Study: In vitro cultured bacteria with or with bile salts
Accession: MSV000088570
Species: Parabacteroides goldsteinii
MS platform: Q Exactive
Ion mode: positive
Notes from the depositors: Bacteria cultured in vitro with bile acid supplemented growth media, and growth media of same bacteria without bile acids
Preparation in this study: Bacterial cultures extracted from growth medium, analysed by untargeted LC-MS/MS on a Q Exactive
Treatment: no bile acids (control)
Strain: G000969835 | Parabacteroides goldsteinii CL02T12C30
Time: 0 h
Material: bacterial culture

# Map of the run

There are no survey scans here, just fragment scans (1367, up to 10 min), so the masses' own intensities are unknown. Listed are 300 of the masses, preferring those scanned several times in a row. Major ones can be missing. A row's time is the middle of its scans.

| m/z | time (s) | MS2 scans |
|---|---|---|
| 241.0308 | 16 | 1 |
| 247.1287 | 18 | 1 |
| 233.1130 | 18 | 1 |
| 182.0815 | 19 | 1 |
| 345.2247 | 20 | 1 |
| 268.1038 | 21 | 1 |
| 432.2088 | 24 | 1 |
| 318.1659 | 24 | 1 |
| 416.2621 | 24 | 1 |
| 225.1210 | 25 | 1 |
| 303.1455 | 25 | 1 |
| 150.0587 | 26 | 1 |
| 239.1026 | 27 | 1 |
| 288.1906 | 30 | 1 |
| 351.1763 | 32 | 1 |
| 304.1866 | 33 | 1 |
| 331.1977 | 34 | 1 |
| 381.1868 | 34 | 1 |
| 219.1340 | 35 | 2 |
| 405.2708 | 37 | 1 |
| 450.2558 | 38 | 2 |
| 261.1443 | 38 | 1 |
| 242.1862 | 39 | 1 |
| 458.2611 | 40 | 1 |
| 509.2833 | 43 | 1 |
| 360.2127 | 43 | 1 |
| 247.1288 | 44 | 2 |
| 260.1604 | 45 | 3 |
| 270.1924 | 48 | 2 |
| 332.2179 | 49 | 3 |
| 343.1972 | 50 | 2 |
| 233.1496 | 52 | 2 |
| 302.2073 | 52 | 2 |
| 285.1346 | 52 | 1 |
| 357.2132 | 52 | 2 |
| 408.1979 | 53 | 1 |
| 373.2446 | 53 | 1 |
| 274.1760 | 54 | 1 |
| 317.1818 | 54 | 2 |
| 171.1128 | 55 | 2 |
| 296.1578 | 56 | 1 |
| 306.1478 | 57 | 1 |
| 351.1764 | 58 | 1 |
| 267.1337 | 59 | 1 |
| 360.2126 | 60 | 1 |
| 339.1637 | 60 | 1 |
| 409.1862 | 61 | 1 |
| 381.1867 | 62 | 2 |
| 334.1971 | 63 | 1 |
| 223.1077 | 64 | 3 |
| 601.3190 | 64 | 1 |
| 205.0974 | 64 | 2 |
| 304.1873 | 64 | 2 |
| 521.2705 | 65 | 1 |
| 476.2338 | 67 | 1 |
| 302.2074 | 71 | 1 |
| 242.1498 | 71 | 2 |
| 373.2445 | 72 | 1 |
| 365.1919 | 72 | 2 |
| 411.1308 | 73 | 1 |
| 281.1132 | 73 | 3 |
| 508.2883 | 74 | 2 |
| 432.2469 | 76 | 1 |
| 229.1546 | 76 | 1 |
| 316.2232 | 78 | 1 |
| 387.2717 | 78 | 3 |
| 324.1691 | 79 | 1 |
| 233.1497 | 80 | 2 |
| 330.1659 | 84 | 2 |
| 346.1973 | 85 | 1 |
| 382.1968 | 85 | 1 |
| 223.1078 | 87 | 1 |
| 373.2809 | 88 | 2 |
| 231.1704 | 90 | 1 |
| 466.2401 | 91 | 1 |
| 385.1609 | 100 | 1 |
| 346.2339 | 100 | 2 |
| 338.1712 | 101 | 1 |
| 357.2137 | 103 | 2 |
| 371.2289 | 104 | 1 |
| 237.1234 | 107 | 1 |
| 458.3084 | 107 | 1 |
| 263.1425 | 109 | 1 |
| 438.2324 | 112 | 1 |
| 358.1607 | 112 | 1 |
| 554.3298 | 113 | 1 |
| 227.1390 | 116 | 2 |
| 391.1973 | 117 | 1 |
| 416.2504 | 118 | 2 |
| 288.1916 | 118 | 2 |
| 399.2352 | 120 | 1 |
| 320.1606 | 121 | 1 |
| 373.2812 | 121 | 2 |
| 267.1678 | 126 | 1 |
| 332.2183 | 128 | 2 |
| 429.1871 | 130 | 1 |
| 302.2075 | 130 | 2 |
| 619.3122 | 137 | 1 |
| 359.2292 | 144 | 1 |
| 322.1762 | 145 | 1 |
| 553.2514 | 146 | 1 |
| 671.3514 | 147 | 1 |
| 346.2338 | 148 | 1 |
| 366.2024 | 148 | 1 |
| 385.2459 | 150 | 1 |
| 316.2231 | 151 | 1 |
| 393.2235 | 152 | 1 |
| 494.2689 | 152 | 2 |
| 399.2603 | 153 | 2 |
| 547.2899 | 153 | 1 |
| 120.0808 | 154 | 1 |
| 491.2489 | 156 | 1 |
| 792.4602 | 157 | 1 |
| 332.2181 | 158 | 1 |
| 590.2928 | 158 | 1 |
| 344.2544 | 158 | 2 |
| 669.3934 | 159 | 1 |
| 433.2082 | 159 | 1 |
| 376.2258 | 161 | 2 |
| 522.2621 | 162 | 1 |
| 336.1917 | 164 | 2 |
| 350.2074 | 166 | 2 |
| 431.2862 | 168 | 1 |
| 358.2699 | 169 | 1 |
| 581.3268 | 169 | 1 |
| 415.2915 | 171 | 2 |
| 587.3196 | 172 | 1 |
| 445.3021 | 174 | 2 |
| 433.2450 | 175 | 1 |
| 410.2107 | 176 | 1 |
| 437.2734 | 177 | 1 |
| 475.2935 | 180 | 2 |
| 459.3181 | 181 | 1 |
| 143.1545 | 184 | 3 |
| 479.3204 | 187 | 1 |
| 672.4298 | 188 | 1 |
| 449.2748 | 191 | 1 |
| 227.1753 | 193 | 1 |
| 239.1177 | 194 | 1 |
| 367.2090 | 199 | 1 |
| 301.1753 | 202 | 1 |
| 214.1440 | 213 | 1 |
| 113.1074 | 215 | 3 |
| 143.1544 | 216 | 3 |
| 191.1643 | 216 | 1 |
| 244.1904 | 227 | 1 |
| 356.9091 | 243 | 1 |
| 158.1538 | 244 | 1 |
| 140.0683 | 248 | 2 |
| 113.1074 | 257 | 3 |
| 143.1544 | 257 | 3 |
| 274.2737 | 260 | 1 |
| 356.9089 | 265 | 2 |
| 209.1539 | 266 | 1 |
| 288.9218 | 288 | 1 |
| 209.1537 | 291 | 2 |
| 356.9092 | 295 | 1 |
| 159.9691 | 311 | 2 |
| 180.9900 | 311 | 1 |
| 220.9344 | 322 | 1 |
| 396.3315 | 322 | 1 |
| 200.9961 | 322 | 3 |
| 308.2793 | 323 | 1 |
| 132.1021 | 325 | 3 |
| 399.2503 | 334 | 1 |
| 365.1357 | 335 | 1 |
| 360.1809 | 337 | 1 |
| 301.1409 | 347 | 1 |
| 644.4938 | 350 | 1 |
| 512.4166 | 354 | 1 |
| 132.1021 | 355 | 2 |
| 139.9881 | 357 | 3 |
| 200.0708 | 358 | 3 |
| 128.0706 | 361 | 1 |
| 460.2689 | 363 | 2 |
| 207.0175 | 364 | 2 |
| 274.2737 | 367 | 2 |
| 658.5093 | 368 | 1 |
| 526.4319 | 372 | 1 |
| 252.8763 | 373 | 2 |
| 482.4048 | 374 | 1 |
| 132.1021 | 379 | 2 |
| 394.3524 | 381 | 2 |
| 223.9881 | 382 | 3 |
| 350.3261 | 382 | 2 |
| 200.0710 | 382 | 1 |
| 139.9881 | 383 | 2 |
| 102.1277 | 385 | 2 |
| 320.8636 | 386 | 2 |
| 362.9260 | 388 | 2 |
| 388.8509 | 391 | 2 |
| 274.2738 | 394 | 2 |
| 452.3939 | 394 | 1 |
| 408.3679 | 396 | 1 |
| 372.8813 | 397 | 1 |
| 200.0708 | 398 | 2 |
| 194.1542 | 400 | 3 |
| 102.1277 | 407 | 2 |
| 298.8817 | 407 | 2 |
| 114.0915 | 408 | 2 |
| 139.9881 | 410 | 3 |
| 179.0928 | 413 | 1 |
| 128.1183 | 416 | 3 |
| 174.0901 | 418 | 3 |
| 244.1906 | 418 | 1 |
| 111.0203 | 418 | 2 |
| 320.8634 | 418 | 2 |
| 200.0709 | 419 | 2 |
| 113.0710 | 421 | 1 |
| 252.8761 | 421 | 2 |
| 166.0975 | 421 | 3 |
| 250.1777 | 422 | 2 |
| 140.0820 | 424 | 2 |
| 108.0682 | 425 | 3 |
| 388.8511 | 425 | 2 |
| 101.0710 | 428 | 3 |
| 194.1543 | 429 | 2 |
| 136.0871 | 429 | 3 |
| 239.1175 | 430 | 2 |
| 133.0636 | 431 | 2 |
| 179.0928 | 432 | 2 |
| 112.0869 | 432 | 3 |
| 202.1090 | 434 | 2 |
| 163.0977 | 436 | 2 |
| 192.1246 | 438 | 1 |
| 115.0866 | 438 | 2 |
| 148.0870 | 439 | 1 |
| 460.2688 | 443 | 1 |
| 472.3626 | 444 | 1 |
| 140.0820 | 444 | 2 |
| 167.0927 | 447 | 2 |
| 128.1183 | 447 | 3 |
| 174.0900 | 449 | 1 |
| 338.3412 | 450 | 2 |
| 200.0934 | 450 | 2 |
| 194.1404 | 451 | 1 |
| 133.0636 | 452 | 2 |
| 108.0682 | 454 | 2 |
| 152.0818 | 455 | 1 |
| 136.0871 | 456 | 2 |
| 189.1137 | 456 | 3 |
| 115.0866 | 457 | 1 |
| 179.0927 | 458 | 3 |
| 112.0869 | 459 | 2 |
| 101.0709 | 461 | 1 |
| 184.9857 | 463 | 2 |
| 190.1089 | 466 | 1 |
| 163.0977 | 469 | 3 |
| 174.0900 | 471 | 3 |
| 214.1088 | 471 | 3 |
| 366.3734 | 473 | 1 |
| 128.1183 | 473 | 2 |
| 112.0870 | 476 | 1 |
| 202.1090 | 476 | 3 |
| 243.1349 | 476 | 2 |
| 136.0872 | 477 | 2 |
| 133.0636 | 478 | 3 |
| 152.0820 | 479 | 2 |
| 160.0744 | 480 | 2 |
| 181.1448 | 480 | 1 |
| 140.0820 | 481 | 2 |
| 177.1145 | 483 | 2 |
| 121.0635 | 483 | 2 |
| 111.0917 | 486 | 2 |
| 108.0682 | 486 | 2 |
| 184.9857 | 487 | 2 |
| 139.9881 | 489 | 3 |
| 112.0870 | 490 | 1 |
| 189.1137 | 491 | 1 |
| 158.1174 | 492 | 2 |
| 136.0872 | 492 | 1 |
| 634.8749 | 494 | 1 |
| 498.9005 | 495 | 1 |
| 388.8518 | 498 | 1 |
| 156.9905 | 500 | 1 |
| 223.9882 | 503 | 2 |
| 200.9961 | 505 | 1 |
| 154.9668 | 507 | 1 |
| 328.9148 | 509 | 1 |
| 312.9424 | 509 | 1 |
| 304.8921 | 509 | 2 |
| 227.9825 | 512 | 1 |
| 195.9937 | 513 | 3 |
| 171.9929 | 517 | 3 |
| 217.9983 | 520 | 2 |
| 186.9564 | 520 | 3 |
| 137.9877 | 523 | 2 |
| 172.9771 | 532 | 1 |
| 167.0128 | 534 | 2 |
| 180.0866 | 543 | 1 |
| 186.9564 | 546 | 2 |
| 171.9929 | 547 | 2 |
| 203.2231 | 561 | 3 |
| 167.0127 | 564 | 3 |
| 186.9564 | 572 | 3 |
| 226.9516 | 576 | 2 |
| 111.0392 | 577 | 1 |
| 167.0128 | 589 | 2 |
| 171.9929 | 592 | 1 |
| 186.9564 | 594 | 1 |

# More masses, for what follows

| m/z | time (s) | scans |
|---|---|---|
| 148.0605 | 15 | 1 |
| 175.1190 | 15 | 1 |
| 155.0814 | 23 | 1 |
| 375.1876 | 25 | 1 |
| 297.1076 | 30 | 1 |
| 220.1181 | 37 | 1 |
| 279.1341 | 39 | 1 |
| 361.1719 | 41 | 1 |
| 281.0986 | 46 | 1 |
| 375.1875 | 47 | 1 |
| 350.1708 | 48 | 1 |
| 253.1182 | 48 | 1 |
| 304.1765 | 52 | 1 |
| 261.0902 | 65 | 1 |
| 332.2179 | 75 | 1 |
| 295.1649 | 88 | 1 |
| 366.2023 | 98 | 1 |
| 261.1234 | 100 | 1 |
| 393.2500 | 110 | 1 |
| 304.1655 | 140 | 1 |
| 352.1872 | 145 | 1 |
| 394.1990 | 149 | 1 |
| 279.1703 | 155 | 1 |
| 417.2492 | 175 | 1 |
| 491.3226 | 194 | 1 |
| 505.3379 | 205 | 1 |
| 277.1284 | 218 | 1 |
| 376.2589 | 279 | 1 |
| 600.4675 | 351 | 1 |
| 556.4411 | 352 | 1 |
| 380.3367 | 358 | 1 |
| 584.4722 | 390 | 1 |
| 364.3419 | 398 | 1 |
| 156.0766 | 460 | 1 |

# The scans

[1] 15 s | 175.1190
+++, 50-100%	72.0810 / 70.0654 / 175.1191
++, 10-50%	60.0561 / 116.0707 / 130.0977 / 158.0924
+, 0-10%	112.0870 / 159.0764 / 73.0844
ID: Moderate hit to Arginine, N=C(N)NCCCC(N)C(=O)O; C6H14N4O2 as [M+H]+. The formula is firmer than the structure. Belongs to Organic acids and derivatives > Carboxylic acids and derivatives.
Peak assignments: 175.1191: precursor | 158.0924: C6H12N3O2+ | 130.0977: C5H12N3O+ | 116.0707: C5H10NO2+ | 112.0870: C5H10N3+ | 72.0810: C4H10N+ | 70.0654: C4H8N+

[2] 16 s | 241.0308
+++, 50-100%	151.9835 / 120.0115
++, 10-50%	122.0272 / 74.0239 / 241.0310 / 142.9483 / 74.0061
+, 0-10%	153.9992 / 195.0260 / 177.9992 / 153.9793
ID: Putatively Cystine (C6H12N2O4S2, [M+H]+): NC(CSSCC(N)C(=O)O)C(=O)O. Class: Organic acids and derivatives / Carboxylic acids and derivatives.
Peak assignments: 241.0310: precursor | 195.0260: C5H11N2O2S2+ | 177.9992: C5H8NO2S2+ | 153.9992: C3H8NO2S2+ | 151.9835: C3H6NO2S2+ | 122.0272: C3H8NO2S+ | 120.0115: C3H6NO2S+ | 74.0239: C2H4NO2+ | 74.0061: C2H4NS+

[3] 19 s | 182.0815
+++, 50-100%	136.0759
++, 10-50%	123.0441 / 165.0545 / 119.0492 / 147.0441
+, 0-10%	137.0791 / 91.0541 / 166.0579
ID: Neutral formula C9H11NO3 ([M+H]+); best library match Tyrosine, SMILES c1cc(CC(N)C(=O)O)ccc1O. (Organic acids and derivatives > Carboxylic acids and derivatives).
Peak assignments: 165.0545: C9H9O3+ | 147.0441: C9H7O2+ | 136.0759: C8H10NO+ | 123.0441: C7H7O2+ | 119.0492: C8H7O+ | 91.0541: C7H7+

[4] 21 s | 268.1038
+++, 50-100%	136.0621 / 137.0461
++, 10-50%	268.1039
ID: [M+H]+ of C10H13N5O4: Adenosine, Nc1ncnc2c1ncn2C1OC(CO)C(O)C1O. Confidence 0.92. Class: Purine nucleosides.
Ranked candidates for C10H13N5O4 [M+H]+: 0.92 Adenosine, Nc1ncnc2c1ncn2C1OC(CO)C(O)C1O | 0.08 other
Peak assignments: 268.1039: precursor | 137.0461: C5H5N4O+ | 136.0621: C5H6N5+ protonated adenine

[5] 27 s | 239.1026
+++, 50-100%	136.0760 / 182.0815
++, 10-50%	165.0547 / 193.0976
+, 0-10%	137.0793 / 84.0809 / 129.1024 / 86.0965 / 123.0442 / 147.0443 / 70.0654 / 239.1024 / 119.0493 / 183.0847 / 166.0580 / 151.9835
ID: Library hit: Gly-Tyr; C11H14N2O4; [M+H]+; NCC(=O)NC(Cc1ccc(O)cc1)C(=O)O. Compound class: Organic acids and derivatives / Carboxylic acids and derivatives.
Peak assignments: 239.1024: precursor | 193.0976: C10H13N2O2+ | 182.0815: C9H12NO3+ from *NC(Cc1ccc(O)cc1)C(=O)O | 165.0547: C9H9O3+ from *C(Cc1ccc(O)cc1)C(=O)O | 147.0443: C9H7O2+ | 136.0760: C8H10NO+ tyrosine immonium | 123.0442: C7H7O2+ | 119.0493: C8H7O+ | 86.0965: C5H12N+ | 84.0809: C5H10N+ | 70.0654: C4H8N+

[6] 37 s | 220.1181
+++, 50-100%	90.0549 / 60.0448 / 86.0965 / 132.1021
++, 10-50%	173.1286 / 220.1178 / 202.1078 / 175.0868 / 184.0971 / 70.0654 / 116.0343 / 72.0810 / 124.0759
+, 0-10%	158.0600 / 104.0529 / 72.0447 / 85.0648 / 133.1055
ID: Likely pantothenic acid, CC(C)(CO)C(O)C(=O)NCCC(=O)O (C9H17NO5, [M+H]+). Confidence 0.82.
Ranked candidates for C9H17NO5 [M+H]+: 0.82 pantothenic acid, CC(C)(CO)C(O)C(=O)NCCC(=O)O | 0.18 other
Peak assignments: 220.1178: precursor | 202.1078: C9H16NO4+ | 184.0971: C9H14NO3+ | 132.1021: C6H14NO2+ | 124.0759: C7H10NO+ | 116.0343: C4H6NO3+ from *C(=O)NCCC(=O)O | 90.0549: C3H8NO2+ | 86.0965: C5H12N+ | 85.0648: C5H9O+ | 72.0810: C4H10N+ | 72.0447: C3H6NO+ | 70.0654: C4H8N+ | 60.0448: C2H6NO+

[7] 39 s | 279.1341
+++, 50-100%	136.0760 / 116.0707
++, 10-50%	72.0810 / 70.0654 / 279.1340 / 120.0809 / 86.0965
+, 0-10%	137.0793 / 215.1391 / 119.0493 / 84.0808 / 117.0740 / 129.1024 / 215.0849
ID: Putatively tyrosyl-proline (C14H18N2O4, [M+H]+): NC(Cc1ccc(O)cc1)C(=O)N1CCCC1C(=O)O. Compound class: Organic acids and derivatives / Carboxylic acids and derivatives.
Peak assignments: 279.1340: precursor | 136.0760: C8H10NO+ tyrosine immonium | 120.0809: C8H10N+ phenylalanine immonium | 119.0493: C8H7O+ | 116.0707: C5H10NO2+ from *N1CCCC1C(=O)O | 86.0965: C5H12N+ | 84.0808: C5H10N+ | 72.0810: C4H10N+ | 70.0654: C4H8N+ pyrrolinium (proline/pyrrolidine immonium)

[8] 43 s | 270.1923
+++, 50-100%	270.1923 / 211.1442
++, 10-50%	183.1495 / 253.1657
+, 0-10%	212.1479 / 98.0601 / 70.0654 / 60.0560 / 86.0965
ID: Tentatively cyclo(L-Leu-Arg), CC(C)CC1NC(=O)C(CCCNC(=N)N)NC1=O or a related isomer (C12H23N5O2, [M+H]+). Confidence 0.51. Class: Carboxylic acids and derivatives.
Ranked candidates for C12H23N5O2 [M+H]+: 0.36 cyclo(L-Leu-Arg), CC(C)CC1NC(=O)C(CCCNC(=N)N)NC1=O | 0.08 CCC(C)C1NC(=O)C(CCCNC(=N)N)NC1=O (in silico) | 0.56 other
Peak assignments: 270.1923: precursor | 253.1657: C12H21N4O2+ | 211.1442: C11H19N2O2+ | 183.1495: C10H19N2O+ | 98.0601: C5H8NO+ | 86.0965: C5H12N+ | 70.0654: C4H8N+

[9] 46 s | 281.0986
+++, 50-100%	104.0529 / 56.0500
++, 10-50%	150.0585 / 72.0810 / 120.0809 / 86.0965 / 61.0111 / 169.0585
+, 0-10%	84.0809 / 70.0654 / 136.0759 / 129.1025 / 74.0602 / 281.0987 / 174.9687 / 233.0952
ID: Likely H-met-met-oh, CSCCC(N)C(=O)NC(CCSC)C(=O)O or a close isomer (C10H20N2O3S2, [M+H]+). Confidence 0.76. Class: Carboxylic acids and derivatives.
Peak assignments: 281.0987: precursor | 233.0952: C9H17N2O3S+ | 150.0585: C5H12NO2S+ | 136.0759: C8H10NO+ | 129.1025: C6H13N2O+ | 120.0809: C8H10N+ | 104.0529: C4H10NS+ | 86.0965: C5H12N+ | 84.0809: C5H10N+ | 74.0602: C3H8NO+ | 72.0810: C4H10N+ | 70.0654: C4H8N+ | 61.0111: C2H5S+ | 56.0500: C3H6N+

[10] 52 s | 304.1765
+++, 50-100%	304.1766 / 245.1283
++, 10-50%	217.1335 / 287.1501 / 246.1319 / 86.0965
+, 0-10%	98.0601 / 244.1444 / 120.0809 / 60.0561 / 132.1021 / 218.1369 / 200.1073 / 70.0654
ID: Likely N=C(N)NCCCC1NC(=O)C(Cc2ccccc2)NC1=O or a close isomer (C15H21N5O2, [M+H]+). Confidence 0.76. Class: Carboxylic acids and derivatives.
Peak assignments: 304.1766: precursor | 287.1501: C15H19N4O2+ | 245.1283: C14H17N2O2+ | 244.1444: C14H18N3O+ | 217.1335: C13H17N2O+ | 200.1073: C13H14NO+ | 132.1021: C6H14NO2+ | 120.0809: C8H10N+ | 98.0601: C5H8NO+ | 86.0965: C5H12N+ | 70.0654: C4H8N+

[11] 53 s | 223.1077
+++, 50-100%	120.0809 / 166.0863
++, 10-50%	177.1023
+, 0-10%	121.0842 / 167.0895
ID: [M+H]+ of Glycyl-L-phenylalanine (C11H14N2O3); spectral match. NCC(=O)NC(Cc1ccccc1)C(=O)O. Class: Organic acids and derivatives / Carboxylic acids and derivatives.
Peak assignments: 177.1023: C10H13N2O+ | 166.0863: C9H12NO2+ from *NC(Cc1ccccc1)C(=O)O | 120.0809: C8H10N+ phenylalanine immonium

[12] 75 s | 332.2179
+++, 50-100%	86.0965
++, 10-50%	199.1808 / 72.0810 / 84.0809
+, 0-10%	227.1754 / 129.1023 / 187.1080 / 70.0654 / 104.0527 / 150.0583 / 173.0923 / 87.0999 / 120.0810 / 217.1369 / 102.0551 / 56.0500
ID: Tentatively Leu-Ser-Ile, CCC(C)C(NC(=O)C(CO)NC(=O)C(N)CC(C)C)C(=O)O or a related isomer (C15H29N3O5, [M+H]+). Confidence 0.52.
Peak assignments: 227.1754: C12H23N2O2+ | 199.1808: C11H23N2O+ | 187.1080: C8H15N2O3+ | 173.0923: C7H13N2O3+ | 129.1023: C6H13N2O+ | 120.0810: C8H10N+ | 102.0551: C4H8NO2+ | 86.0965: C5H12N+ | 84.0809: C5H10N+ | 72.0810: C4H10N+ | 70.0654: C4H8N+ | 56.0500: C3H6N+

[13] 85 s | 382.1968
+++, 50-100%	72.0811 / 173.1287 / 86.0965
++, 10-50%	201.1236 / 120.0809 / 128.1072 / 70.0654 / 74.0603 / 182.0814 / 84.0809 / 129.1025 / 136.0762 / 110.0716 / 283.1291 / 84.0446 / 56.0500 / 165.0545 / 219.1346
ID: Tentatively Val-Thr-Tyr, CC(C)C(N)C(=O)NC(C(=O)NC(Cc1ccc(O)cc1)C(=O)O)C(C)O or a related isomer (C18H27N3O6, [M+H]+). Confidence 0.51.
Ranked candidates for C18H27N3O6 [M+H]+: 0.10 Val-Thr-Tyr, CC(C)C(N)C(=O)NC(C(=O)NC(Cc1ccc(O)cc1)C(=O)O)C(C)O | 0.05 Thr-Val-Tyr, CC(C)C(NC(=O)C(N)C(C)O)C(=O)NC(Cc1ccc(O)cc1)C(=O)O | 0.85 other
Peak assignments: 283.1291: C13H19N2O5+ | 219.1346: C9H19N2O4+ | 201.1236: C9H17N2O3+ | 182.0814: C9H12NO3+ | 173.1287: C8H17N2O2+ | 165.0545: C9H9O3+ | 136.0762: C8H10NO+ | 129.1025: C6H13N2O+ | 128.1072: C7H14NO+ | 120.0809: C8H10N+ | 110.0716: C5H8N3+ | 86.0965: C5H12N+ | 84.0809: C5H10N+ | 84.0446: C4H6NO+ | 74.0603: C3H8NO+ | 72.0811: C4H10N+ | 70.0654: C4H8N+ | 56.0500: C3H6N+

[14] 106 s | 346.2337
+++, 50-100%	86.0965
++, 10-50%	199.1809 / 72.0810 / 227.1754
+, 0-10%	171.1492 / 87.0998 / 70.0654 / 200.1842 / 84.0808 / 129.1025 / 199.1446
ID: Tentatively Leu-Leu-Thr, CC(C)CC(N)C(=O)NC(CC(C)C)C(=O)NC(C(=O)O)C(C)O or a related isomer (C16H31N3O5, [M+H]+). Confidence 0.51. Class: Polypeptides.
Peak assignments: 227.1754: C12H23N2O2+ | 199.1809: C11H23N2O+ | 199.1446: C10H19N2O2+ | 171.1492: C9H19N2O+ | 129.1025: C6H13N2O+ | 86.0965: C5H12N+ | 84.0808: C5H10N+ | 72.0810: C4H10N+ | 70.0654: C4H8N+

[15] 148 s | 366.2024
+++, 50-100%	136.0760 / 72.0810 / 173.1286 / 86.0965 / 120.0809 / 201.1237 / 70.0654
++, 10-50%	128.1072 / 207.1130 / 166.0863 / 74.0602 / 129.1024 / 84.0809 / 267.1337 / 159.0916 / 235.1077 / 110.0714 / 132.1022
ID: Tentatively Ser-Ile-Phe, CCC(C)C(NC(=O)C(N)CO)C(=O)NC(Cc1ccccc1)C(=O)O or a related isomer (C18H27N3O5, [M+H]+). Confidence 0.51. Class: Polypeptides.
Peak assignments: 267.1337: C13H19N2O4+ | 235.1077: C12H15N2O3+ | 207.1130: C11H15N2O2+ | 201.1237: C9H17N2O3+ | 173.1286: C8H17N2O2+ | 166.0863: C9H12NO2+ | 159.0916: C10H11N2+ | 136.0760: C8H10NO+ | 132.1022: C6H14NO2+ | 129.1024: C6H13N2O+ | 128.1072: C7H14NO+ | 120.0809: C8H10N+ | 110.0714: C5H8N3+ | 86.0965: C5H12N+ | 84.0809: C5H10N+ | 74.0602: C3H8NO+ | 72.0810: C4H10N+ | 70.0654: C4H8N+

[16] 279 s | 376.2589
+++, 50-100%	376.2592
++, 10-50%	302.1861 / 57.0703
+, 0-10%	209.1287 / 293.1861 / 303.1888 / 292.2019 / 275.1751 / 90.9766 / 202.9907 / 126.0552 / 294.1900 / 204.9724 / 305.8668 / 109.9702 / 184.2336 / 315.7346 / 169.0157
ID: Likely CC(C)(C)C(=O)Nc1cc(NC(=O)C(C)(C)C)cc(NC(=O)C(C)(C)C)c1 (C21H33N3O3, [M+H]+). Confidence 0.73.
Ranked candidates for C21H33N3O3 [M+H]+: 0.73 CC(C)(C)C(=O)Nc1cc(NC(=O)C(C)(C)C)cc(NC(=O)C(C)(C)C)c1 | 0.27 other
Peak assignments: 376.2592: precursor | 302.1861: C17H24N3O2+ | 293.1861: C16H25N2O3+ | 292.2019: C16H26N3O2+ from *Nc1cc(NC(=O)C(C)(C)C)cc(NC(=O)C(C)(C)C)c1 | 275.1751: C16H23N2O2+ from *c1cc(NC(=O)C(C)(C)C)cc(NC(=O)C(C)(C)C)c1 | 209.1287: C11H17N2O2+ | 126.0552: C6H8NO2+ | 57.0703: C4H9+ from *C(C)(C)C

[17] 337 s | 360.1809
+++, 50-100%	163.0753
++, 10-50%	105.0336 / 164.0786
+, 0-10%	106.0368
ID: Tentatively Di(propylene glycol) dibenzoate, CC(COCC(C)OC(=O)c1ccccc1)OC(=O)c1ccccc1 (C20H22O5, [M+NH4]+). Confidence 0.63. Class: Benzene and substituted derivatives.
Ranked candidates for C20H22O5 [M+NH4]+: 0.63 Di(propylene glycol) dibenzoate, CC(COCC(C)OC(=O)c1ccccc1)OC(=O)c1ccccc1 | 0.14 2-(2-benzoyloxypropoxy)propyl benzoate, CC(COC(=O)c1ccccc1)OCC(C)OC(=O)c1ccccc1 | 0.06 2-(1-benzoyloxypropan-2-yloxy)propyl benzoate, CC(COC(=O)c1ccccc1)OC(C)COC(=O)c1ccccc1 | 0.04 3-(3-benzoyloxypropoxy)propyl benzoate, O=C(OCCCOCCCOC(=O)c1ccccc1)c1ccccc1 | 0.13 other
Peak assignments: 163.0753: C10H11O2+ | 105.0336: C7H5O+

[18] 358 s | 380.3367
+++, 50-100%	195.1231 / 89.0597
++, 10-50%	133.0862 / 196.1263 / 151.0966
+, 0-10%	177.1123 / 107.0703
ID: Tentatively 3,6,9,12-Tetraoxatetracosan-1-ol, CCCCCCCCCCCCOCCOCCOCCOCCO or a related isomer (C20H42O5, [M+NH4]+). Confidence 0.69. Class: Organooxygen compounds.
Peak assignments: 195.1231: C8H19O5+ | 151.0966: C6H15O4+ | 107.0703: C4H11O3+

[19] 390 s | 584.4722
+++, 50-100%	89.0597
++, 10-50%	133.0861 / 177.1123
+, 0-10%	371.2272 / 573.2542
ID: Tentatively CCCCCCCCCCCCCCOCCOCCOCCOCCOCCOCCOCCOCCO or a related isomer (C30H62O9, [M+NH4]+). Confidence 0.59. Class: Organooxygen compounds.
Peak assignments: 371.2272: C16H35O9+ | 177.1123: C8H17O4+ | 133.0861: C6H13O3+ | 89.0597: C4H9O2+

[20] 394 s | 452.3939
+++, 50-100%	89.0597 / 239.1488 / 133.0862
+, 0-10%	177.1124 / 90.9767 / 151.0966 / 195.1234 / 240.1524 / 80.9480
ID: Likely CCCCCCCCCCCCCCOCCOCCOCCOCCOCCO or a close isomer (C24H50O6, [M+NH4]+). Confidence 0.74. Class: Organooxygen compounds.
Peak assignments: 239.1488: C10H23O6+ | 195.1234: C8H19O5+ | 151.0966: C6H15O4+

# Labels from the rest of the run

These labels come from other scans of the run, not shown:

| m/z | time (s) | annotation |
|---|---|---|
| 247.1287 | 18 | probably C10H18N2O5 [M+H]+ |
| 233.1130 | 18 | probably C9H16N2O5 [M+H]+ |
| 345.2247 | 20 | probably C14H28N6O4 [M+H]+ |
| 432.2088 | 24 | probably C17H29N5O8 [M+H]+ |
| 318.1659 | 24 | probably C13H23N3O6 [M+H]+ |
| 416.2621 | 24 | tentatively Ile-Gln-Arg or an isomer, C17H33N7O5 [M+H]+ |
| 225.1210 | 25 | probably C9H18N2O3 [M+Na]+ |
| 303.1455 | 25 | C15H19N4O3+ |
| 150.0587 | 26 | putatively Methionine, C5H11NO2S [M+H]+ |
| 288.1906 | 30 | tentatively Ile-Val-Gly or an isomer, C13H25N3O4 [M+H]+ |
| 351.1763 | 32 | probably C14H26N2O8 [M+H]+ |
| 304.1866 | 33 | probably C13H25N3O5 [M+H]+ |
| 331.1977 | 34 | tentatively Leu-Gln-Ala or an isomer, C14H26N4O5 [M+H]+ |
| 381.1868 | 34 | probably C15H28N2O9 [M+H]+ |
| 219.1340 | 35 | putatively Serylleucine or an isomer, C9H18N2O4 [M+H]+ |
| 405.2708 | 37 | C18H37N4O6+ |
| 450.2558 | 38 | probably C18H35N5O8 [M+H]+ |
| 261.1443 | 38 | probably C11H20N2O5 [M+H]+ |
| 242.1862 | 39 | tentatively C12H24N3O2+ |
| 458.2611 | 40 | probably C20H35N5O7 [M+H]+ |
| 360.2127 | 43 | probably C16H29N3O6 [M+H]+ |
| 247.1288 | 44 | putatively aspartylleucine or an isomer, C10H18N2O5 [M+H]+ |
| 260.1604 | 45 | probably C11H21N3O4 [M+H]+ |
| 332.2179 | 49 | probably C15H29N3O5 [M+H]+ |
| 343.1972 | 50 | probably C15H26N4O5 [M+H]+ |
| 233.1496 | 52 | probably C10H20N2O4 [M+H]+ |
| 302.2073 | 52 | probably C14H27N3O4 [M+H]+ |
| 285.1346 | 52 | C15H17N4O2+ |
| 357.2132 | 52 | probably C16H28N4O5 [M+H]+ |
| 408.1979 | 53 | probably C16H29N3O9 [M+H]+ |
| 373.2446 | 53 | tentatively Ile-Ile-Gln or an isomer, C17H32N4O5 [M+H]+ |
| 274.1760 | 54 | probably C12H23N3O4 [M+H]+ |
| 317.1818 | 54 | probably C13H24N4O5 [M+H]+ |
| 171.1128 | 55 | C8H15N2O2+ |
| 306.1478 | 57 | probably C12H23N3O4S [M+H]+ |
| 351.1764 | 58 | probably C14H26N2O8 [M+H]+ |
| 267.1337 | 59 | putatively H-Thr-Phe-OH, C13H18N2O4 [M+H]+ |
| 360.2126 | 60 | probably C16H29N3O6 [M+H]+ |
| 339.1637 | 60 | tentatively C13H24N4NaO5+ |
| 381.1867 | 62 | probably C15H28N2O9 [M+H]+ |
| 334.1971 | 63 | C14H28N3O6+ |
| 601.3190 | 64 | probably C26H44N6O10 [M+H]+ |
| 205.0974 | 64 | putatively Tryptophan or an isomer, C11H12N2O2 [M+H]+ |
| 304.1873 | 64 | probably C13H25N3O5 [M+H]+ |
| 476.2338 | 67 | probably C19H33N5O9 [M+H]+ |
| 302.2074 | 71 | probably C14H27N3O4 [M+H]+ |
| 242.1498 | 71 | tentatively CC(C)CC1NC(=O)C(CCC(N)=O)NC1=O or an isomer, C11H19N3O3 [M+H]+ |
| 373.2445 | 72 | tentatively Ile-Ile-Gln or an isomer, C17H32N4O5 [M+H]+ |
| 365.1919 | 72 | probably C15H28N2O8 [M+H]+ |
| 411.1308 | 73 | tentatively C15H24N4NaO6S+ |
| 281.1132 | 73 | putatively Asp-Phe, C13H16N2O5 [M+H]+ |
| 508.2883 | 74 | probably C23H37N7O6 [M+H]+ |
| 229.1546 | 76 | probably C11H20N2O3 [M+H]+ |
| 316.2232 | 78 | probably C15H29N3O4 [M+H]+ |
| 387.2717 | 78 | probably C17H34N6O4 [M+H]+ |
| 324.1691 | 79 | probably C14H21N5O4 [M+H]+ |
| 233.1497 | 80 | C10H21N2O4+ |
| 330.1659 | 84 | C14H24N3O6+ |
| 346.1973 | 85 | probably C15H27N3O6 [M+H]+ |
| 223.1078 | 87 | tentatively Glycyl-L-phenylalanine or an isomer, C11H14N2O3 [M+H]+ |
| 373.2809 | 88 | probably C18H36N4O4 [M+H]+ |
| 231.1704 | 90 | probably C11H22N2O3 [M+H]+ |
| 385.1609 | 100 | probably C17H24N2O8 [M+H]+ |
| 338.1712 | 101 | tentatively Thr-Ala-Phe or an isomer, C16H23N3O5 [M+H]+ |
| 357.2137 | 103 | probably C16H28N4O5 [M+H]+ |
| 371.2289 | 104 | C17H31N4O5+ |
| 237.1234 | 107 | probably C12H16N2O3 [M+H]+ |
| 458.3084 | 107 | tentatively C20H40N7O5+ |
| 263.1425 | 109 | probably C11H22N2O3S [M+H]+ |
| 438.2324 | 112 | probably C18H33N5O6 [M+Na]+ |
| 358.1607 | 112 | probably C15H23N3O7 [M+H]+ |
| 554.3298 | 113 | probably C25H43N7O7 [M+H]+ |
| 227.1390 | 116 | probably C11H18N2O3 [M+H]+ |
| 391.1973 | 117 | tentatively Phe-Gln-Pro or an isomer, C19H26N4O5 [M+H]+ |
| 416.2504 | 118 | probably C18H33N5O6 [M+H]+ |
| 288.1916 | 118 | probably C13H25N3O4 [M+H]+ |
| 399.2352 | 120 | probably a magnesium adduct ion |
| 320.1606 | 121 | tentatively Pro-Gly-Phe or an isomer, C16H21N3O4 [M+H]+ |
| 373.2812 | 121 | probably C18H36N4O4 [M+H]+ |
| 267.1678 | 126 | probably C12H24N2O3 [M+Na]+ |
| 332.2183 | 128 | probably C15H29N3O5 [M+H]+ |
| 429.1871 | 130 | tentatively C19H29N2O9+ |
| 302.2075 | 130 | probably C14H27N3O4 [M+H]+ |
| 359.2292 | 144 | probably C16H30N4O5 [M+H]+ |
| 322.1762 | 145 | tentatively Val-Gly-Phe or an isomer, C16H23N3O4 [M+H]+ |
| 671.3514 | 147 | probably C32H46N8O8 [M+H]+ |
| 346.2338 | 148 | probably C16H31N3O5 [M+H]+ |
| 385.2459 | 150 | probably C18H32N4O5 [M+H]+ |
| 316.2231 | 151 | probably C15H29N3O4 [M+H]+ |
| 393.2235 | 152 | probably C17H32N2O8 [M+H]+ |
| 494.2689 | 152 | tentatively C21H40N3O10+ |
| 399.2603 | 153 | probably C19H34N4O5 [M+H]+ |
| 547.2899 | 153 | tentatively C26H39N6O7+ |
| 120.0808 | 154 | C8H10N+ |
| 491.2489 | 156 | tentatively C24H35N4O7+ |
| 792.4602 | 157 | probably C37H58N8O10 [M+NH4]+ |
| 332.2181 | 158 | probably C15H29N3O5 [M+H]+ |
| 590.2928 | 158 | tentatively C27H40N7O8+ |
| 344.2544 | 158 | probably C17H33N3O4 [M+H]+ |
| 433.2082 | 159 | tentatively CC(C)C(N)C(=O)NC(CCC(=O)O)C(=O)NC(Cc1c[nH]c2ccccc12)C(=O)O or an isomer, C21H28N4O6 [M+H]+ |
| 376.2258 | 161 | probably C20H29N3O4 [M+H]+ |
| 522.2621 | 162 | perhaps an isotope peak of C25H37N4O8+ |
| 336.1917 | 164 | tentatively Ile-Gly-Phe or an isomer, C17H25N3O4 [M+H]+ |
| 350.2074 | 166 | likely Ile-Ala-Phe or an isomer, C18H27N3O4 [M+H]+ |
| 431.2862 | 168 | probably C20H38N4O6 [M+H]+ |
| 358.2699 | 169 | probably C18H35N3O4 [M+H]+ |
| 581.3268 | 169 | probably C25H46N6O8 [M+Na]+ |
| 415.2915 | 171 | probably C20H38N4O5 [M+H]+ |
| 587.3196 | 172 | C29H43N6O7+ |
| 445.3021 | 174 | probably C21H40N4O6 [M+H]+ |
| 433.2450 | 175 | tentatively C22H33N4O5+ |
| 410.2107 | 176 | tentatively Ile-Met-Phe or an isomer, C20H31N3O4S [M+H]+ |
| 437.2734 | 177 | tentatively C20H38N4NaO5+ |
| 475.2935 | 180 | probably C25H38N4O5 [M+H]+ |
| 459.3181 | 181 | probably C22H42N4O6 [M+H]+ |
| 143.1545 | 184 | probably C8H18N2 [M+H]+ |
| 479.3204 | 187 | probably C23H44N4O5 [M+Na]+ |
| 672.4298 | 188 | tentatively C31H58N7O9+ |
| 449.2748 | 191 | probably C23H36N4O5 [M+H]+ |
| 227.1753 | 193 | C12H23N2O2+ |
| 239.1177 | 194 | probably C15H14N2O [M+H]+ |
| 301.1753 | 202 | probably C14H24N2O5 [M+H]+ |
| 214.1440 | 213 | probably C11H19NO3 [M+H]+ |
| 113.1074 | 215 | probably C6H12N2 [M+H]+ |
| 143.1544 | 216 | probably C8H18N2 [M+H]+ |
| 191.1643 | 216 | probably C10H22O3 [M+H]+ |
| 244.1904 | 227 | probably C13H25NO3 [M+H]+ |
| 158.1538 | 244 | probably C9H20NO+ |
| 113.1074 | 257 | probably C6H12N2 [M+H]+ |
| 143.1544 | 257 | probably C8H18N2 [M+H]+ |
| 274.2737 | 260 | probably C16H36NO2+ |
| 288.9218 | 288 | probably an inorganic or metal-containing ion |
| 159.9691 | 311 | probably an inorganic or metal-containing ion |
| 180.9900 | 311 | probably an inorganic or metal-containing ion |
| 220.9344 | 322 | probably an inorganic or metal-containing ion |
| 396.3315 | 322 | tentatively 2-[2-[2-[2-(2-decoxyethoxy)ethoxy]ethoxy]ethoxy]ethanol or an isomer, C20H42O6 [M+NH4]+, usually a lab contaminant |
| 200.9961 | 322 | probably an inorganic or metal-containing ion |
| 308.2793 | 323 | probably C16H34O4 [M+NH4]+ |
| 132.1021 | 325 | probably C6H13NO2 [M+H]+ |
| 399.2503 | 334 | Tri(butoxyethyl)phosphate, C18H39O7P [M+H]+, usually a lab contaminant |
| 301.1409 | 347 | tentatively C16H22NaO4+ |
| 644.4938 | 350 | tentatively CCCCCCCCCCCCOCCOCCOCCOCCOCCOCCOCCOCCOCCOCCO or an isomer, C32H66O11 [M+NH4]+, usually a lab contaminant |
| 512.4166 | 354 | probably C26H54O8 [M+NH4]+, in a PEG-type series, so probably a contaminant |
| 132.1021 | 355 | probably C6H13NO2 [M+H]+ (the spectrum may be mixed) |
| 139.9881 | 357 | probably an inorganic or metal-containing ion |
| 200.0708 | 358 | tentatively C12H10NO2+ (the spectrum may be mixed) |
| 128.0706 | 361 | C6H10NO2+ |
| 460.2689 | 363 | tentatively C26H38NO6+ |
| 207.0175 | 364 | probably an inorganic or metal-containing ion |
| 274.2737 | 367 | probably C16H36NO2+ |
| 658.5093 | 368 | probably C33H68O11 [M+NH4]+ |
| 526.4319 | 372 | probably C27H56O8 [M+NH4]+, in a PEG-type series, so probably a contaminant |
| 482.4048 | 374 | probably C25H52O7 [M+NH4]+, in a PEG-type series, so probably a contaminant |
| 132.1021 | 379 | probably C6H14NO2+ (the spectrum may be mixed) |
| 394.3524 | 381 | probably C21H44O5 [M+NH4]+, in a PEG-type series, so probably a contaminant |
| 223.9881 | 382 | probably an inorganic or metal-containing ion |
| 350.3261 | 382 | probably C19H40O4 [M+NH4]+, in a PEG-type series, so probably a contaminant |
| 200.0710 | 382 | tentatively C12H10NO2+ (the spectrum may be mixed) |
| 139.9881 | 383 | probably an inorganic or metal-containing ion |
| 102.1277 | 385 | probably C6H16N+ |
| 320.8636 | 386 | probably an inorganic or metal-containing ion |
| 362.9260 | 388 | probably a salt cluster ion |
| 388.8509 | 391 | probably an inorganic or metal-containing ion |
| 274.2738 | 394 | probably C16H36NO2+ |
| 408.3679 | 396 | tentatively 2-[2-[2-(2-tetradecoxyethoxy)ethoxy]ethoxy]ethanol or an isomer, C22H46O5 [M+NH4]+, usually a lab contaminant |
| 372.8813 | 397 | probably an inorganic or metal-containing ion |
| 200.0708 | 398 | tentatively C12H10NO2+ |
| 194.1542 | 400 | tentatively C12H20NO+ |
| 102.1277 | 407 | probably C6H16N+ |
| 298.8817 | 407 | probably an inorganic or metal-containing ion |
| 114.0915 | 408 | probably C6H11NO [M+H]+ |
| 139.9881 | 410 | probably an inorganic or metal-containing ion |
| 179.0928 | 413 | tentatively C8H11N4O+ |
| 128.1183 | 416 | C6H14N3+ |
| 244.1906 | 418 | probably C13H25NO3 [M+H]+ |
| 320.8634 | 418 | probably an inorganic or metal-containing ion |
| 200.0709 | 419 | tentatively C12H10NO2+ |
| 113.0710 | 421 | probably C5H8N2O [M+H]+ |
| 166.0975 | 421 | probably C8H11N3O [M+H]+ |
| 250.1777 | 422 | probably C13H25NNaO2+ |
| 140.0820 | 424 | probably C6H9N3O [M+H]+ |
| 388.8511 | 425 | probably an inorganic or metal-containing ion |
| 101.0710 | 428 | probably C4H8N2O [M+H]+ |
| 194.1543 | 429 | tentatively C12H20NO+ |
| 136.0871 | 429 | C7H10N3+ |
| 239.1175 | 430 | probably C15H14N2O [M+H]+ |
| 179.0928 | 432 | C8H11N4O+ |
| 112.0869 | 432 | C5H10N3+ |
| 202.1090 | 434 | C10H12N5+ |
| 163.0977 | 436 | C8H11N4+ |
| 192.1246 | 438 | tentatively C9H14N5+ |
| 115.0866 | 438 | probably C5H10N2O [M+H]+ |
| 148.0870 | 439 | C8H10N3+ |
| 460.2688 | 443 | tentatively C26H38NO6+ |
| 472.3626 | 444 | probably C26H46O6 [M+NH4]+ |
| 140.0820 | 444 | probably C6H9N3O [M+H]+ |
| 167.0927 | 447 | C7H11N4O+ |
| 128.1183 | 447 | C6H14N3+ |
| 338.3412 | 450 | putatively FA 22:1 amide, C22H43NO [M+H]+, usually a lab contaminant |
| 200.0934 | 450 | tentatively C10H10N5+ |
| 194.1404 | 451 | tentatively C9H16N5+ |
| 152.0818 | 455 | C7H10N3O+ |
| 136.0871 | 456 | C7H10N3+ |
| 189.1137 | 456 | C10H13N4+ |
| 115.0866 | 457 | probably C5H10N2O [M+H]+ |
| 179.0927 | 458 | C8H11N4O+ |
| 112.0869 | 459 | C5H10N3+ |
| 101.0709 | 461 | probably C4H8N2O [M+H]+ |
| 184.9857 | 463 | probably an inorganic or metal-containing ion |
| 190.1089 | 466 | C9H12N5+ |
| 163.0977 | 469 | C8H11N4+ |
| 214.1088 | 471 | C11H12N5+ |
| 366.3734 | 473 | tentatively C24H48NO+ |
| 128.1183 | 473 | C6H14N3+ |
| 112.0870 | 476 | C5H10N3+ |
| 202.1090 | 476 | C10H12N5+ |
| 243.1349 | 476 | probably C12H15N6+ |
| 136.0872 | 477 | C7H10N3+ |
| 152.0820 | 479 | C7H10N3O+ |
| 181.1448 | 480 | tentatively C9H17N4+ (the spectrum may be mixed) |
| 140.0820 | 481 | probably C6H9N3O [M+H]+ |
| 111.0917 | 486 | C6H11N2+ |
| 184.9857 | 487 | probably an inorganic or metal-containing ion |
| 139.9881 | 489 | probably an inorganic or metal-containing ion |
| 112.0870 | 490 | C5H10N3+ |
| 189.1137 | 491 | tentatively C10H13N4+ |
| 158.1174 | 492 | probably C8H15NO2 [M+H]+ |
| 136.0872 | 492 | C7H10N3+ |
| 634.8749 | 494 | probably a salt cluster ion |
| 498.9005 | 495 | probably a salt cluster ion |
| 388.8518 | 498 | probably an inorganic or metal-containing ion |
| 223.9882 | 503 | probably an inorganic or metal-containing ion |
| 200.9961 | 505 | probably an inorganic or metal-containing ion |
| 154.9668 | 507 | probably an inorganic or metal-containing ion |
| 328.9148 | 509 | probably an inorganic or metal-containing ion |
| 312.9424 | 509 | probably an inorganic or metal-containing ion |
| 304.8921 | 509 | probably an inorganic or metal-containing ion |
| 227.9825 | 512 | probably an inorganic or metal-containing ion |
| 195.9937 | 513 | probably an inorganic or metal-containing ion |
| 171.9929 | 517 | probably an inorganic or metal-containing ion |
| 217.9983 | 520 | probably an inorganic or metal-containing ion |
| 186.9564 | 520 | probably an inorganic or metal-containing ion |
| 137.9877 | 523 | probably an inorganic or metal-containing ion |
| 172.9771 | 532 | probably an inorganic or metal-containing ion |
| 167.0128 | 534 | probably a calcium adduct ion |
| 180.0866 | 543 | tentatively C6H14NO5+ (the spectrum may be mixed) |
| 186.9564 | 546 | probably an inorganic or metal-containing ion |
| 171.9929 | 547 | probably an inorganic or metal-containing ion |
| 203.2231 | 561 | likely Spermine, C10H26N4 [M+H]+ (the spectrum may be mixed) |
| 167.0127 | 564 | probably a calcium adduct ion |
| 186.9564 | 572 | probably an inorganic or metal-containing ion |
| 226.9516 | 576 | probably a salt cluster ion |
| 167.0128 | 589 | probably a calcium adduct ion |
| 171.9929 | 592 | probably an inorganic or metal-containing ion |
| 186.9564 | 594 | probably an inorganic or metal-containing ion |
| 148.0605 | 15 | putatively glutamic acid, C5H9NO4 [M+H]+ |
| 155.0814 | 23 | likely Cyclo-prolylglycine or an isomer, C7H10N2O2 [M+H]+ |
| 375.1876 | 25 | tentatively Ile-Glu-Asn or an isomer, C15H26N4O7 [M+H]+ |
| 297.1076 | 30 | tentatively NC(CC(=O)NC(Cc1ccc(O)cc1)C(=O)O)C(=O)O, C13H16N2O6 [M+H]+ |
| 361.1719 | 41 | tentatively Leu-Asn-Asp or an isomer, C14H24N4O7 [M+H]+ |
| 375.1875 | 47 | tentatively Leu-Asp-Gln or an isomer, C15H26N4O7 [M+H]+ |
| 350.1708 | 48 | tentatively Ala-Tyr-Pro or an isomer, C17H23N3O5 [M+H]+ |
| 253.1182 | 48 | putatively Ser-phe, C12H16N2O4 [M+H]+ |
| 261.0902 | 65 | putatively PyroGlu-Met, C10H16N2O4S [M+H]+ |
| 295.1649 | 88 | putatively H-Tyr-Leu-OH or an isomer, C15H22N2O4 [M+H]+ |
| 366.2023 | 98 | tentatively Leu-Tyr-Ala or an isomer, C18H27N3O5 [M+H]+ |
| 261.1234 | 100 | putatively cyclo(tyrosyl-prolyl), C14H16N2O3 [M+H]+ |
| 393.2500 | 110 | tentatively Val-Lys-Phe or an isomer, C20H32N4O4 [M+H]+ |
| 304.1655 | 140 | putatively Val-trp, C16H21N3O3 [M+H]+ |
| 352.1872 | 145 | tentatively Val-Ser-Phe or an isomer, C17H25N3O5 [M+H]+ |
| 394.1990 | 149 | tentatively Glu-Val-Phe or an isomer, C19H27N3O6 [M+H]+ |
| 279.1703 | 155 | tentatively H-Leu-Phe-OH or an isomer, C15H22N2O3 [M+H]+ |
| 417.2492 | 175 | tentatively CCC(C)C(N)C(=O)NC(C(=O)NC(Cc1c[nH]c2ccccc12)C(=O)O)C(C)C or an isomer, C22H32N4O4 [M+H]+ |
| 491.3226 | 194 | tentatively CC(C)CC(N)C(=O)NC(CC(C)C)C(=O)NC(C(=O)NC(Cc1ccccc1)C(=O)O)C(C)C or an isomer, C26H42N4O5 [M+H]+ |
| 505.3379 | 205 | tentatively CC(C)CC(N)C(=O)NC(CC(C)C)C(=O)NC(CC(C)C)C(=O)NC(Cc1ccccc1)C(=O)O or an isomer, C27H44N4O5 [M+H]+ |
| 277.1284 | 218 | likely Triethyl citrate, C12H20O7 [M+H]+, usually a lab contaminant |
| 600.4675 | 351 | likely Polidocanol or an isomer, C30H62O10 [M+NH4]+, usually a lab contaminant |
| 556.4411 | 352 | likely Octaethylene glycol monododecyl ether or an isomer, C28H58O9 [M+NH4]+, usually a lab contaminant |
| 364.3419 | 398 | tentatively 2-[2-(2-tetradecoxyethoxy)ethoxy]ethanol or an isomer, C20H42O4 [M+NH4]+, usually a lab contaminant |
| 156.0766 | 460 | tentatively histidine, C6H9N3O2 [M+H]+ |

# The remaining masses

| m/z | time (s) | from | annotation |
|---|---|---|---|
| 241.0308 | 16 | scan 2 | putatively Cystine, C6H12N2O4S2 [M+H]+ |
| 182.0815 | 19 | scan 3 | putatively Tyrosine, C9H11NO3 [M+H]+ |
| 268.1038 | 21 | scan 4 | Adenosine, C10H13N5O4 [M+H]+ |
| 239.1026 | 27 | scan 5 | putatively Gly-Tyr, C11H14N2O4 [M+H]+ |
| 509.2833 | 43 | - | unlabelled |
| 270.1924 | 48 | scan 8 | tentatively cyclo(L-Leu-Arg) or an isomer, C12H23N5O2 [M+H]+ |
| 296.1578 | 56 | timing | probably [M+Na]+ of the molecule that gives 274.1760 (C12H23N3O4) |
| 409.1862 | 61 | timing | probably [2M+H]+ of the molecule that gives 205.0974 (putatively Tryptophan or an isomer) |
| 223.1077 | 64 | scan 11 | putatively Glycyl-L-phenylalanine, C11H14N2O3 [M+H]+ |
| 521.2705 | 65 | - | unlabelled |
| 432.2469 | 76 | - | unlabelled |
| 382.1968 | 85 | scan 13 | tentatively Val-Thr-Tyr or an isomer, C18H27N3O6 [M+H]+ |
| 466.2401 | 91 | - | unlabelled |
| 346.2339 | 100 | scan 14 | tentatively Leu-Leu-Thr or an isomer, C16H31N3O5 [M+H]+ |
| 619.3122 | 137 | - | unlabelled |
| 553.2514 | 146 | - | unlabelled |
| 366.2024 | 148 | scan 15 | tentatively Ser-Ile-Phe or an isomer, C18H27N3O5 [M+H]+ |
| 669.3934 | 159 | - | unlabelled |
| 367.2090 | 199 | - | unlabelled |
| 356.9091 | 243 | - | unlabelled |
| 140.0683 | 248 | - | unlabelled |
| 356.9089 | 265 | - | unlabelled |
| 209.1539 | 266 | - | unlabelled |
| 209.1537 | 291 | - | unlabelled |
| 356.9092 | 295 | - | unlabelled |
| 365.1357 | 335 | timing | probably [M+Na]+ of the molecule that gives 360.1809 (tentatively Di(propylene glycol) dibenzoate), usually a lab contaminant |
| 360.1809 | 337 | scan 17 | tentatively Di(propylene glycol) dibenzoate, C20H22O5 [M+NH4]+, usually a lab contaminant |
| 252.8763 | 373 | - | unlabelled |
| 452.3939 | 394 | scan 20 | likely CCCCCCCCCCCCCCOCCOCCOCCOCCOCCO or an isomer, C24H50O6 [M+NH4]+, usually a lab contaminant |
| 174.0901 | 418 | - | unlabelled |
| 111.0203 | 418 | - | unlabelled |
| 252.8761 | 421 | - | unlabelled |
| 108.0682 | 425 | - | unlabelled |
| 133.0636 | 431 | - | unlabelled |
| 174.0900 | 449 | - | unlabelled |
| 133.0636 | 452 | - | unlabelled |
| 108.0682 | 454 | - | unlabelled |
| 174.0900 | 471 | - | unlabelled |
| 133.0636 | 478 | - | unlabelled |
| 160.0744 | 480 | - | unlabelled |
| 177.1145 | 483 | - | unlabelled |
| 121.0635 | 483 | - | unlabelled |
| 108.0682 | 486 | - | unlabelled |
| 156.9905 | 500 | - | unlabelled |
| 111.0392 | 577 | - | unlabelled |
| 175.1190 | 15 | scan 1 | tentatively Arginine or an isomer, C6H14N4O2 [M+H]+ |
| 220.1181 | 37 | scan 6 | likely pantothenic acid, C9H17NO5 [M+H]+ |
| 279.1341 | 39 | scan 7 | putatively tyrosyl-proline, C14H18N2O4 [M+H]+ |
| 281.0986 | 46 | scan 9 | likely H-met-met-oh or an isomer, C10H20N2O3S2 [M+H]+ |
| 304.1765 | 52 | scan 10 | likely N=C(N)NCCCC1NC(=O)C(Cc2ccccc2)NC1=O or an isomer, C15H21N5O2 [M+H]+ |
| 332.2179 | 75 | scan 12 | tentatively Leu-Ser-Ile or an isomer, C15H29N3O5 [M+H]+ |
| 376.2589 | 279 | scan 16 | likely CC(C)(C)C(=O)Nc1cc(NC(=O)C(C)(C)C)cc(NC(=O)C(C)(C)C)c1, C21H33N3O3 [M+H]+, usually a lab contaminant |
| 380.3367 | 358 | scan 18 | tentatively 3,6,9,12-Tetraoxatetracosan-1-ol or an isomer, C20H42O5 [M+NH4]+, usually a lab contaminant |
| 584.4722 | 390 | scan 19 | tentatively CCCCCCCCCCCCCCOCCOCCOCCOCCOCCOCCOCCOCCO or an isomer, C30H62O9 [M+NH4]+, usually a lab contaminant |

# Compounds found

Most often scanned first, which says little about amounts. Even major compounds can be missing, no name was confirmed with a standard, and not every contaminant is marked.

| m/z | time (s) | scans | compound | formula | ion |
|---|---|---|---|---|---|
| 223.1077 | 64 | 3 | putatively Glycyl-L-phenylalanine | C11H14N2O3 | [M+H]+ |
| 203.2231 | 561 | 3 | likely Spermine (the spectrum may be mixed) | C10H26N4 | [M+H]+ |
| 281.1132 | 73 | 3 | putatively Asp-Phe | C13H16N2O5 | [M+H]+ |
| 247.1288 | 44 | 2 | putatively aspartylleucine or an isomer | C10H18N2O5 | [M+H]+ |
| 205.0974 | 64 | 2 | putatively Tryptophan or an isomer | C11H12N2O2 | [M+H]+ |
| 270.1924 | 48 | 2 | tentatively cyclo(L-Leu-Arg) or an isomer | C12H23N5O2 | [M+H]+ |
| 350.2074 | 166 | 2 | likely Ile-Ala-Phe or an isomer | C18H27N3O4 | [M+H]+ |
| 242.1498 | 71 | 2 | tentatively CC(C)CC1NC(=O)C(CCC(N)=O)NC1=O or an isomer | C11H19N3O3 | [M+H]+ |
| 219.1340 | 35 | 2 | putatively Serylleucine or an isomer | C9H18N2O4 | [M+H]+ |
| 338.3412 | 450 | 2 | putatively FA 22:1 amide, usually a lab contaminant | C22H43NO | [M+H]+ |
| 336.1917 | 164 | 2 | tentatively Ile-Gly-Phe or an isomer | C17H25N3O4 | [M+H]+ |
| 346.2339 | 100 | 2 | tentatively Leu-Leu-Thr or an isomer | C16H31N3O5 | [M+H]+ |
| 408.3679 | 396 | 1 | tentatively 2-[2-[2-(2-tetradecoxyethoxy)ethoxy]ethoxy]ethanol or an isomer, usually a lab contaminant | C22H46O5 | [M+NH4]+ |
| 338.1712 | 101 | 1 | tentatively Thr-Ala-Phe or an isomer | C16H23N3O5 | [M+H]+ |
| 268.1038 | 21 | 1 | Adenosine | C10H13N5O4 | [M+H]+ |
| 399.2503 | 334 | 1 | Tri(butoxyethyl)phosphate, usually a lab contaminant | C18H39O7P | [M+H]+ |
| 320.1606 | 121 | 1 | tentatively Pro-Gly-Phe or an isomer | C16H21N3O4 | [M+H]+ |
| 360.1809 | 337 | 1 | tentatively Di(propylene glycol) dibenzoate, usually a lab contaminant | C20H22O5 | [M+NH4]+ |
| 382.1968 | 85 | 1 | tentatively Val-Thr-Tyr or an isomer | C18H27N3O6 | [M+H]+ |
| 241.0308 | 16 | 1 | putatively Cystine | C6H12N2O4S2 | [M+H]+ |
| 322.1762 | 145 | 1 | tentatively Val-Gly-Phe or an isomer | C16H23N3O4 | [M+H]+ |
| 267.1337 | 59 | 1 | putatively H-Thr-Phe-OH | C13H18N2O4 | [M+H]+ |
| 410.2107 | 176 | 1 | tentatively Ile-Met-Phe or an isomer | C20H31N3O4S | [M+H]+ |
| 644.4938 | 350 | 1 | tentatively CCCCCCCCCCCCOCCOCCOCCOCCOCCOCCOCCOCCOCCOCCO or an isomer, usually a lab contaminant | C32H66O11 | [M+NH4]+ |
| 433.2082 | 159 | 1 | tentatively CC(C)C(N)C(=O)NC(CCC(=O)O)C(=O)NC(Cc1c[nH]c2ccccc12)C(=O)O or an isomer | C21H28N4O6 | [M+H]+ |
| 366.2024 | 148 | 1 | tentatively Ser-Ile-Phe or an isomer | C18H27N3O5 | [M+H]+ |
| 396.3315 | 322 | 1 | tentatively 2-[2-[2-[2-(2-decoxyethoxy)ethoxy]ethoxy]ethoxy]ethanol or an isomer, usually a lab contaminant | C20H42O6 | [M+NH4]+ |
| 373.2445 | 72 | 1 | tentatively Ile-Ile-Gln or an isomer | C17H32N4O5 | [M+H]+ |
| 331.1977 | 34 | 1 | tentatively Leu-Gln-Ala or an isomer | C14H26N4O5 | [M+H]+ |
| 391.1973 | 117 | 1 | tentatively Phe-Gln-Pro or an isomer | C19H26N4O5 | [M+H]+ |
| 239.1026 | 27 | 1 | putatively Gly-Tyr | C11H14N2O4 | [M+H]+ |
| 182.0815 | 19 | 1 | putatively Tyrosine | C9H11NO3 | [M+H]+ |
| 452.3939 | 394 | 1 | likely CCCCCCCCCCCCCCOCCOCCOCCOCCOCCO or an isomer, usually a lab contaminant | C24H50O6 | [M+NH4]+ |
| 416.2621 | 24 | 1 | tentatively Ile-Gln-Arg or an isomer | C17H33N7O5 | [M+H]+ |
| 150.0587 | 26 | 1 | putatively Methionine | C5H11NO2S | [M+H]+ |
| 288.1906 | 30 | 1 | tentatively Ile-Val-Gly or an isomer | C13H25N3O4 | [M+H]+ |
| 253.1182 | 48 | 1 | putatively Ser-phe | C12H16N2O4 | [M+H]+ |
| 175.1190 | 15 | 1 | tentatively Arginine or an isomer | C6H14N4O2 | [M+H]+ |
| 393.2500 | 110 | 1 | tentatively Val-Lys-Phe or an isomer | C20H32N4O4 | [M+H]+ |
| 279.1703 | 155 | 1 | tentatively H-Leu-Phe-OH or an isomer | C15H22N2O3 | [M+H]+ |
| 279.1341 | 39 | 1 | putatively tyrosyl-proline | C14H18N2O4 | [M+H]+ |
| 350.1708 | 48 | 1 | tentatively Ala-Tyr-Pro or an isomer | C17H23N3O5 | [M+H]+ |
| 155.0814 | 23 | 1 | likely Cyclo-prolylglycine or an isomer | C7H10N2O2 | [M+H]+ |
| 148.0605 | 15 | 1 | putatively glutamic acid | C5H9NO4 | [M+H]+ |
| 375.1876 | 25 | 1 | tentatively Ile-Glu-Asn or an isomer | C15H26N4O7 | [M+H]+ |
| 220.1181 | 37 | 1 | likely pantothenic acid | C9H17NO5 | [M+H]+ |
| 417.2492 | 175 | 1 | tentatively CCC(C)C(N)C(=O)NC(C(=O)NC(Cc1c[nH]c2ccccc12)C(=O)O)C(C)C or an isomer | C22H32N4O4 | [M+H]+ |
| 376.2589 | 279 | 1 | likely CC(C)(C)C(=O)Nc1cc(NC(=O)C(C)(C)C)cc(NC(=O)C(C)(C)C)c1, usually a lab contaminant | C21H33N3O3 | [M+H]+ |
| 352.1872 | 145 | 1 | tentatively Val-Ser-Phe or an isomer | C17H25N3O5 | [M+H]+ |
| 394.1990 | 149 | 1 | tentatively Glu-Val-Phe or an isomer | C19H27N3O6 | [M+H]+ |
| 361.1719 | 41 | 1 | tentatively Leu-Asn-Asp or an isomer | C14H24N4O7 | [M+H]+ |
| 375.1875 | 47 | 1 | tentatively Leu-Asp-Gln or an isomer | C15H26N4O7 | [M+H]+ |
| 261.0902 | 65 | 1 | putatively PyroGlu-Met | C10H16N2O4S | [M+H]+ |
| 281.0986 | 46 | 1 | likely H-met-met-oh or an isomer | C10H20N2O3S2 | [M+H]+ |
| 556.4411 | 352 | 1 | likely Octaethylene glycol monododecyl ether or an isomer, usually a lab contaminant | C28H58O9 | [M+NH4]+ |
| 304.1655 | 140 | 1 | putatively Val-trp | C16H21N3O3 | [M+H]+ |
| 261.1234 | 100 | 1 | putatively cyclo(tyrosyl-prolyl) | C14H16N2O3 | [M+H]+ |
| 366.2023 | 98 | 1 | tentatively Leu-Tyr-Ala or an isomer | C18H27N3O5 | [M+H]+ |
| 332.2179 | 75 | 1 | tentatively Leu-Ser-Ile or an isomer | C15H29N3O5 | [M+H]+ |
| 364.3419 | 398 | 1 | tentatively 2-[2-(2-tetradecoxyethoxy)ethoxy]ethanol or an isomer, usually a lab contaminant | C20H42O4 | [M+NH4]+ |
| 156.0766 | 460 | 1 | tentatively histidine | C6H9N3O2 | [M+H]+ |
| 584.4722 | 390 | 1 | tentatively CCCCCCCCCCCCCCOCCOCCOCCOCCOCCOCCOCCOCCO or an isomer, usually a lab contaminant | C30H62O9 | [M+NH4]+ |
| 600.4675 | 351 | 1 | likely Polidocanol or an isomer, usually a lab contaminant | C30H62O10 | [M+NH4]+ |
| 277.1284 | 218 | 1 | likely Triethyl citrate, usually a lab contaminant | C12H20O7 | [M+H]+ |
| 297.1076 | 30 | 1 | tentatively NC(CC(=O)NC(Cc1ccc(O)cc1)C(=O)O)C(=O)O | C13H16N2O6 | [M+H]+ |
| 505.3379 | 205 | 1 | tentatively CC(C)CC(N)C(=O)NC(CC(C)C)C(=O)NC(CC(C)C)C(=O)NC(Cc1ccccc1)C(=O)O or an isomer | C27H44N4O5 | [M+H]+ |
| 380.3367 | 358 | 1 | tentatively 3,6,9,12-Tetraoxatetracosan-1-ol or an isomer, usually a lab contaminant | C20H42O5 | [M+NH4]+ |
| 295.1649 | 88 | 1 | putatively H-Tyr-Leu-OH or an isomer | C15H22N2O4 | [M+H]+ |
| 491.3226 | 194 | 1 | tentatively CC(C)CC(N)C(=O)NC(CC(C)C)C(=O)NC(C(=O)NC(Cc1ccccc1)C(=O)O)C(C)C or an isomer | C26H42N4O5 | [M+H]+ |
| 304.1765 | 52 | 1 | likely N=C(N)NCCCC1NC(=O)C(Cc2ccccc2)NC1=O or an isomer | C15H21N5O2 | [M+H]+ |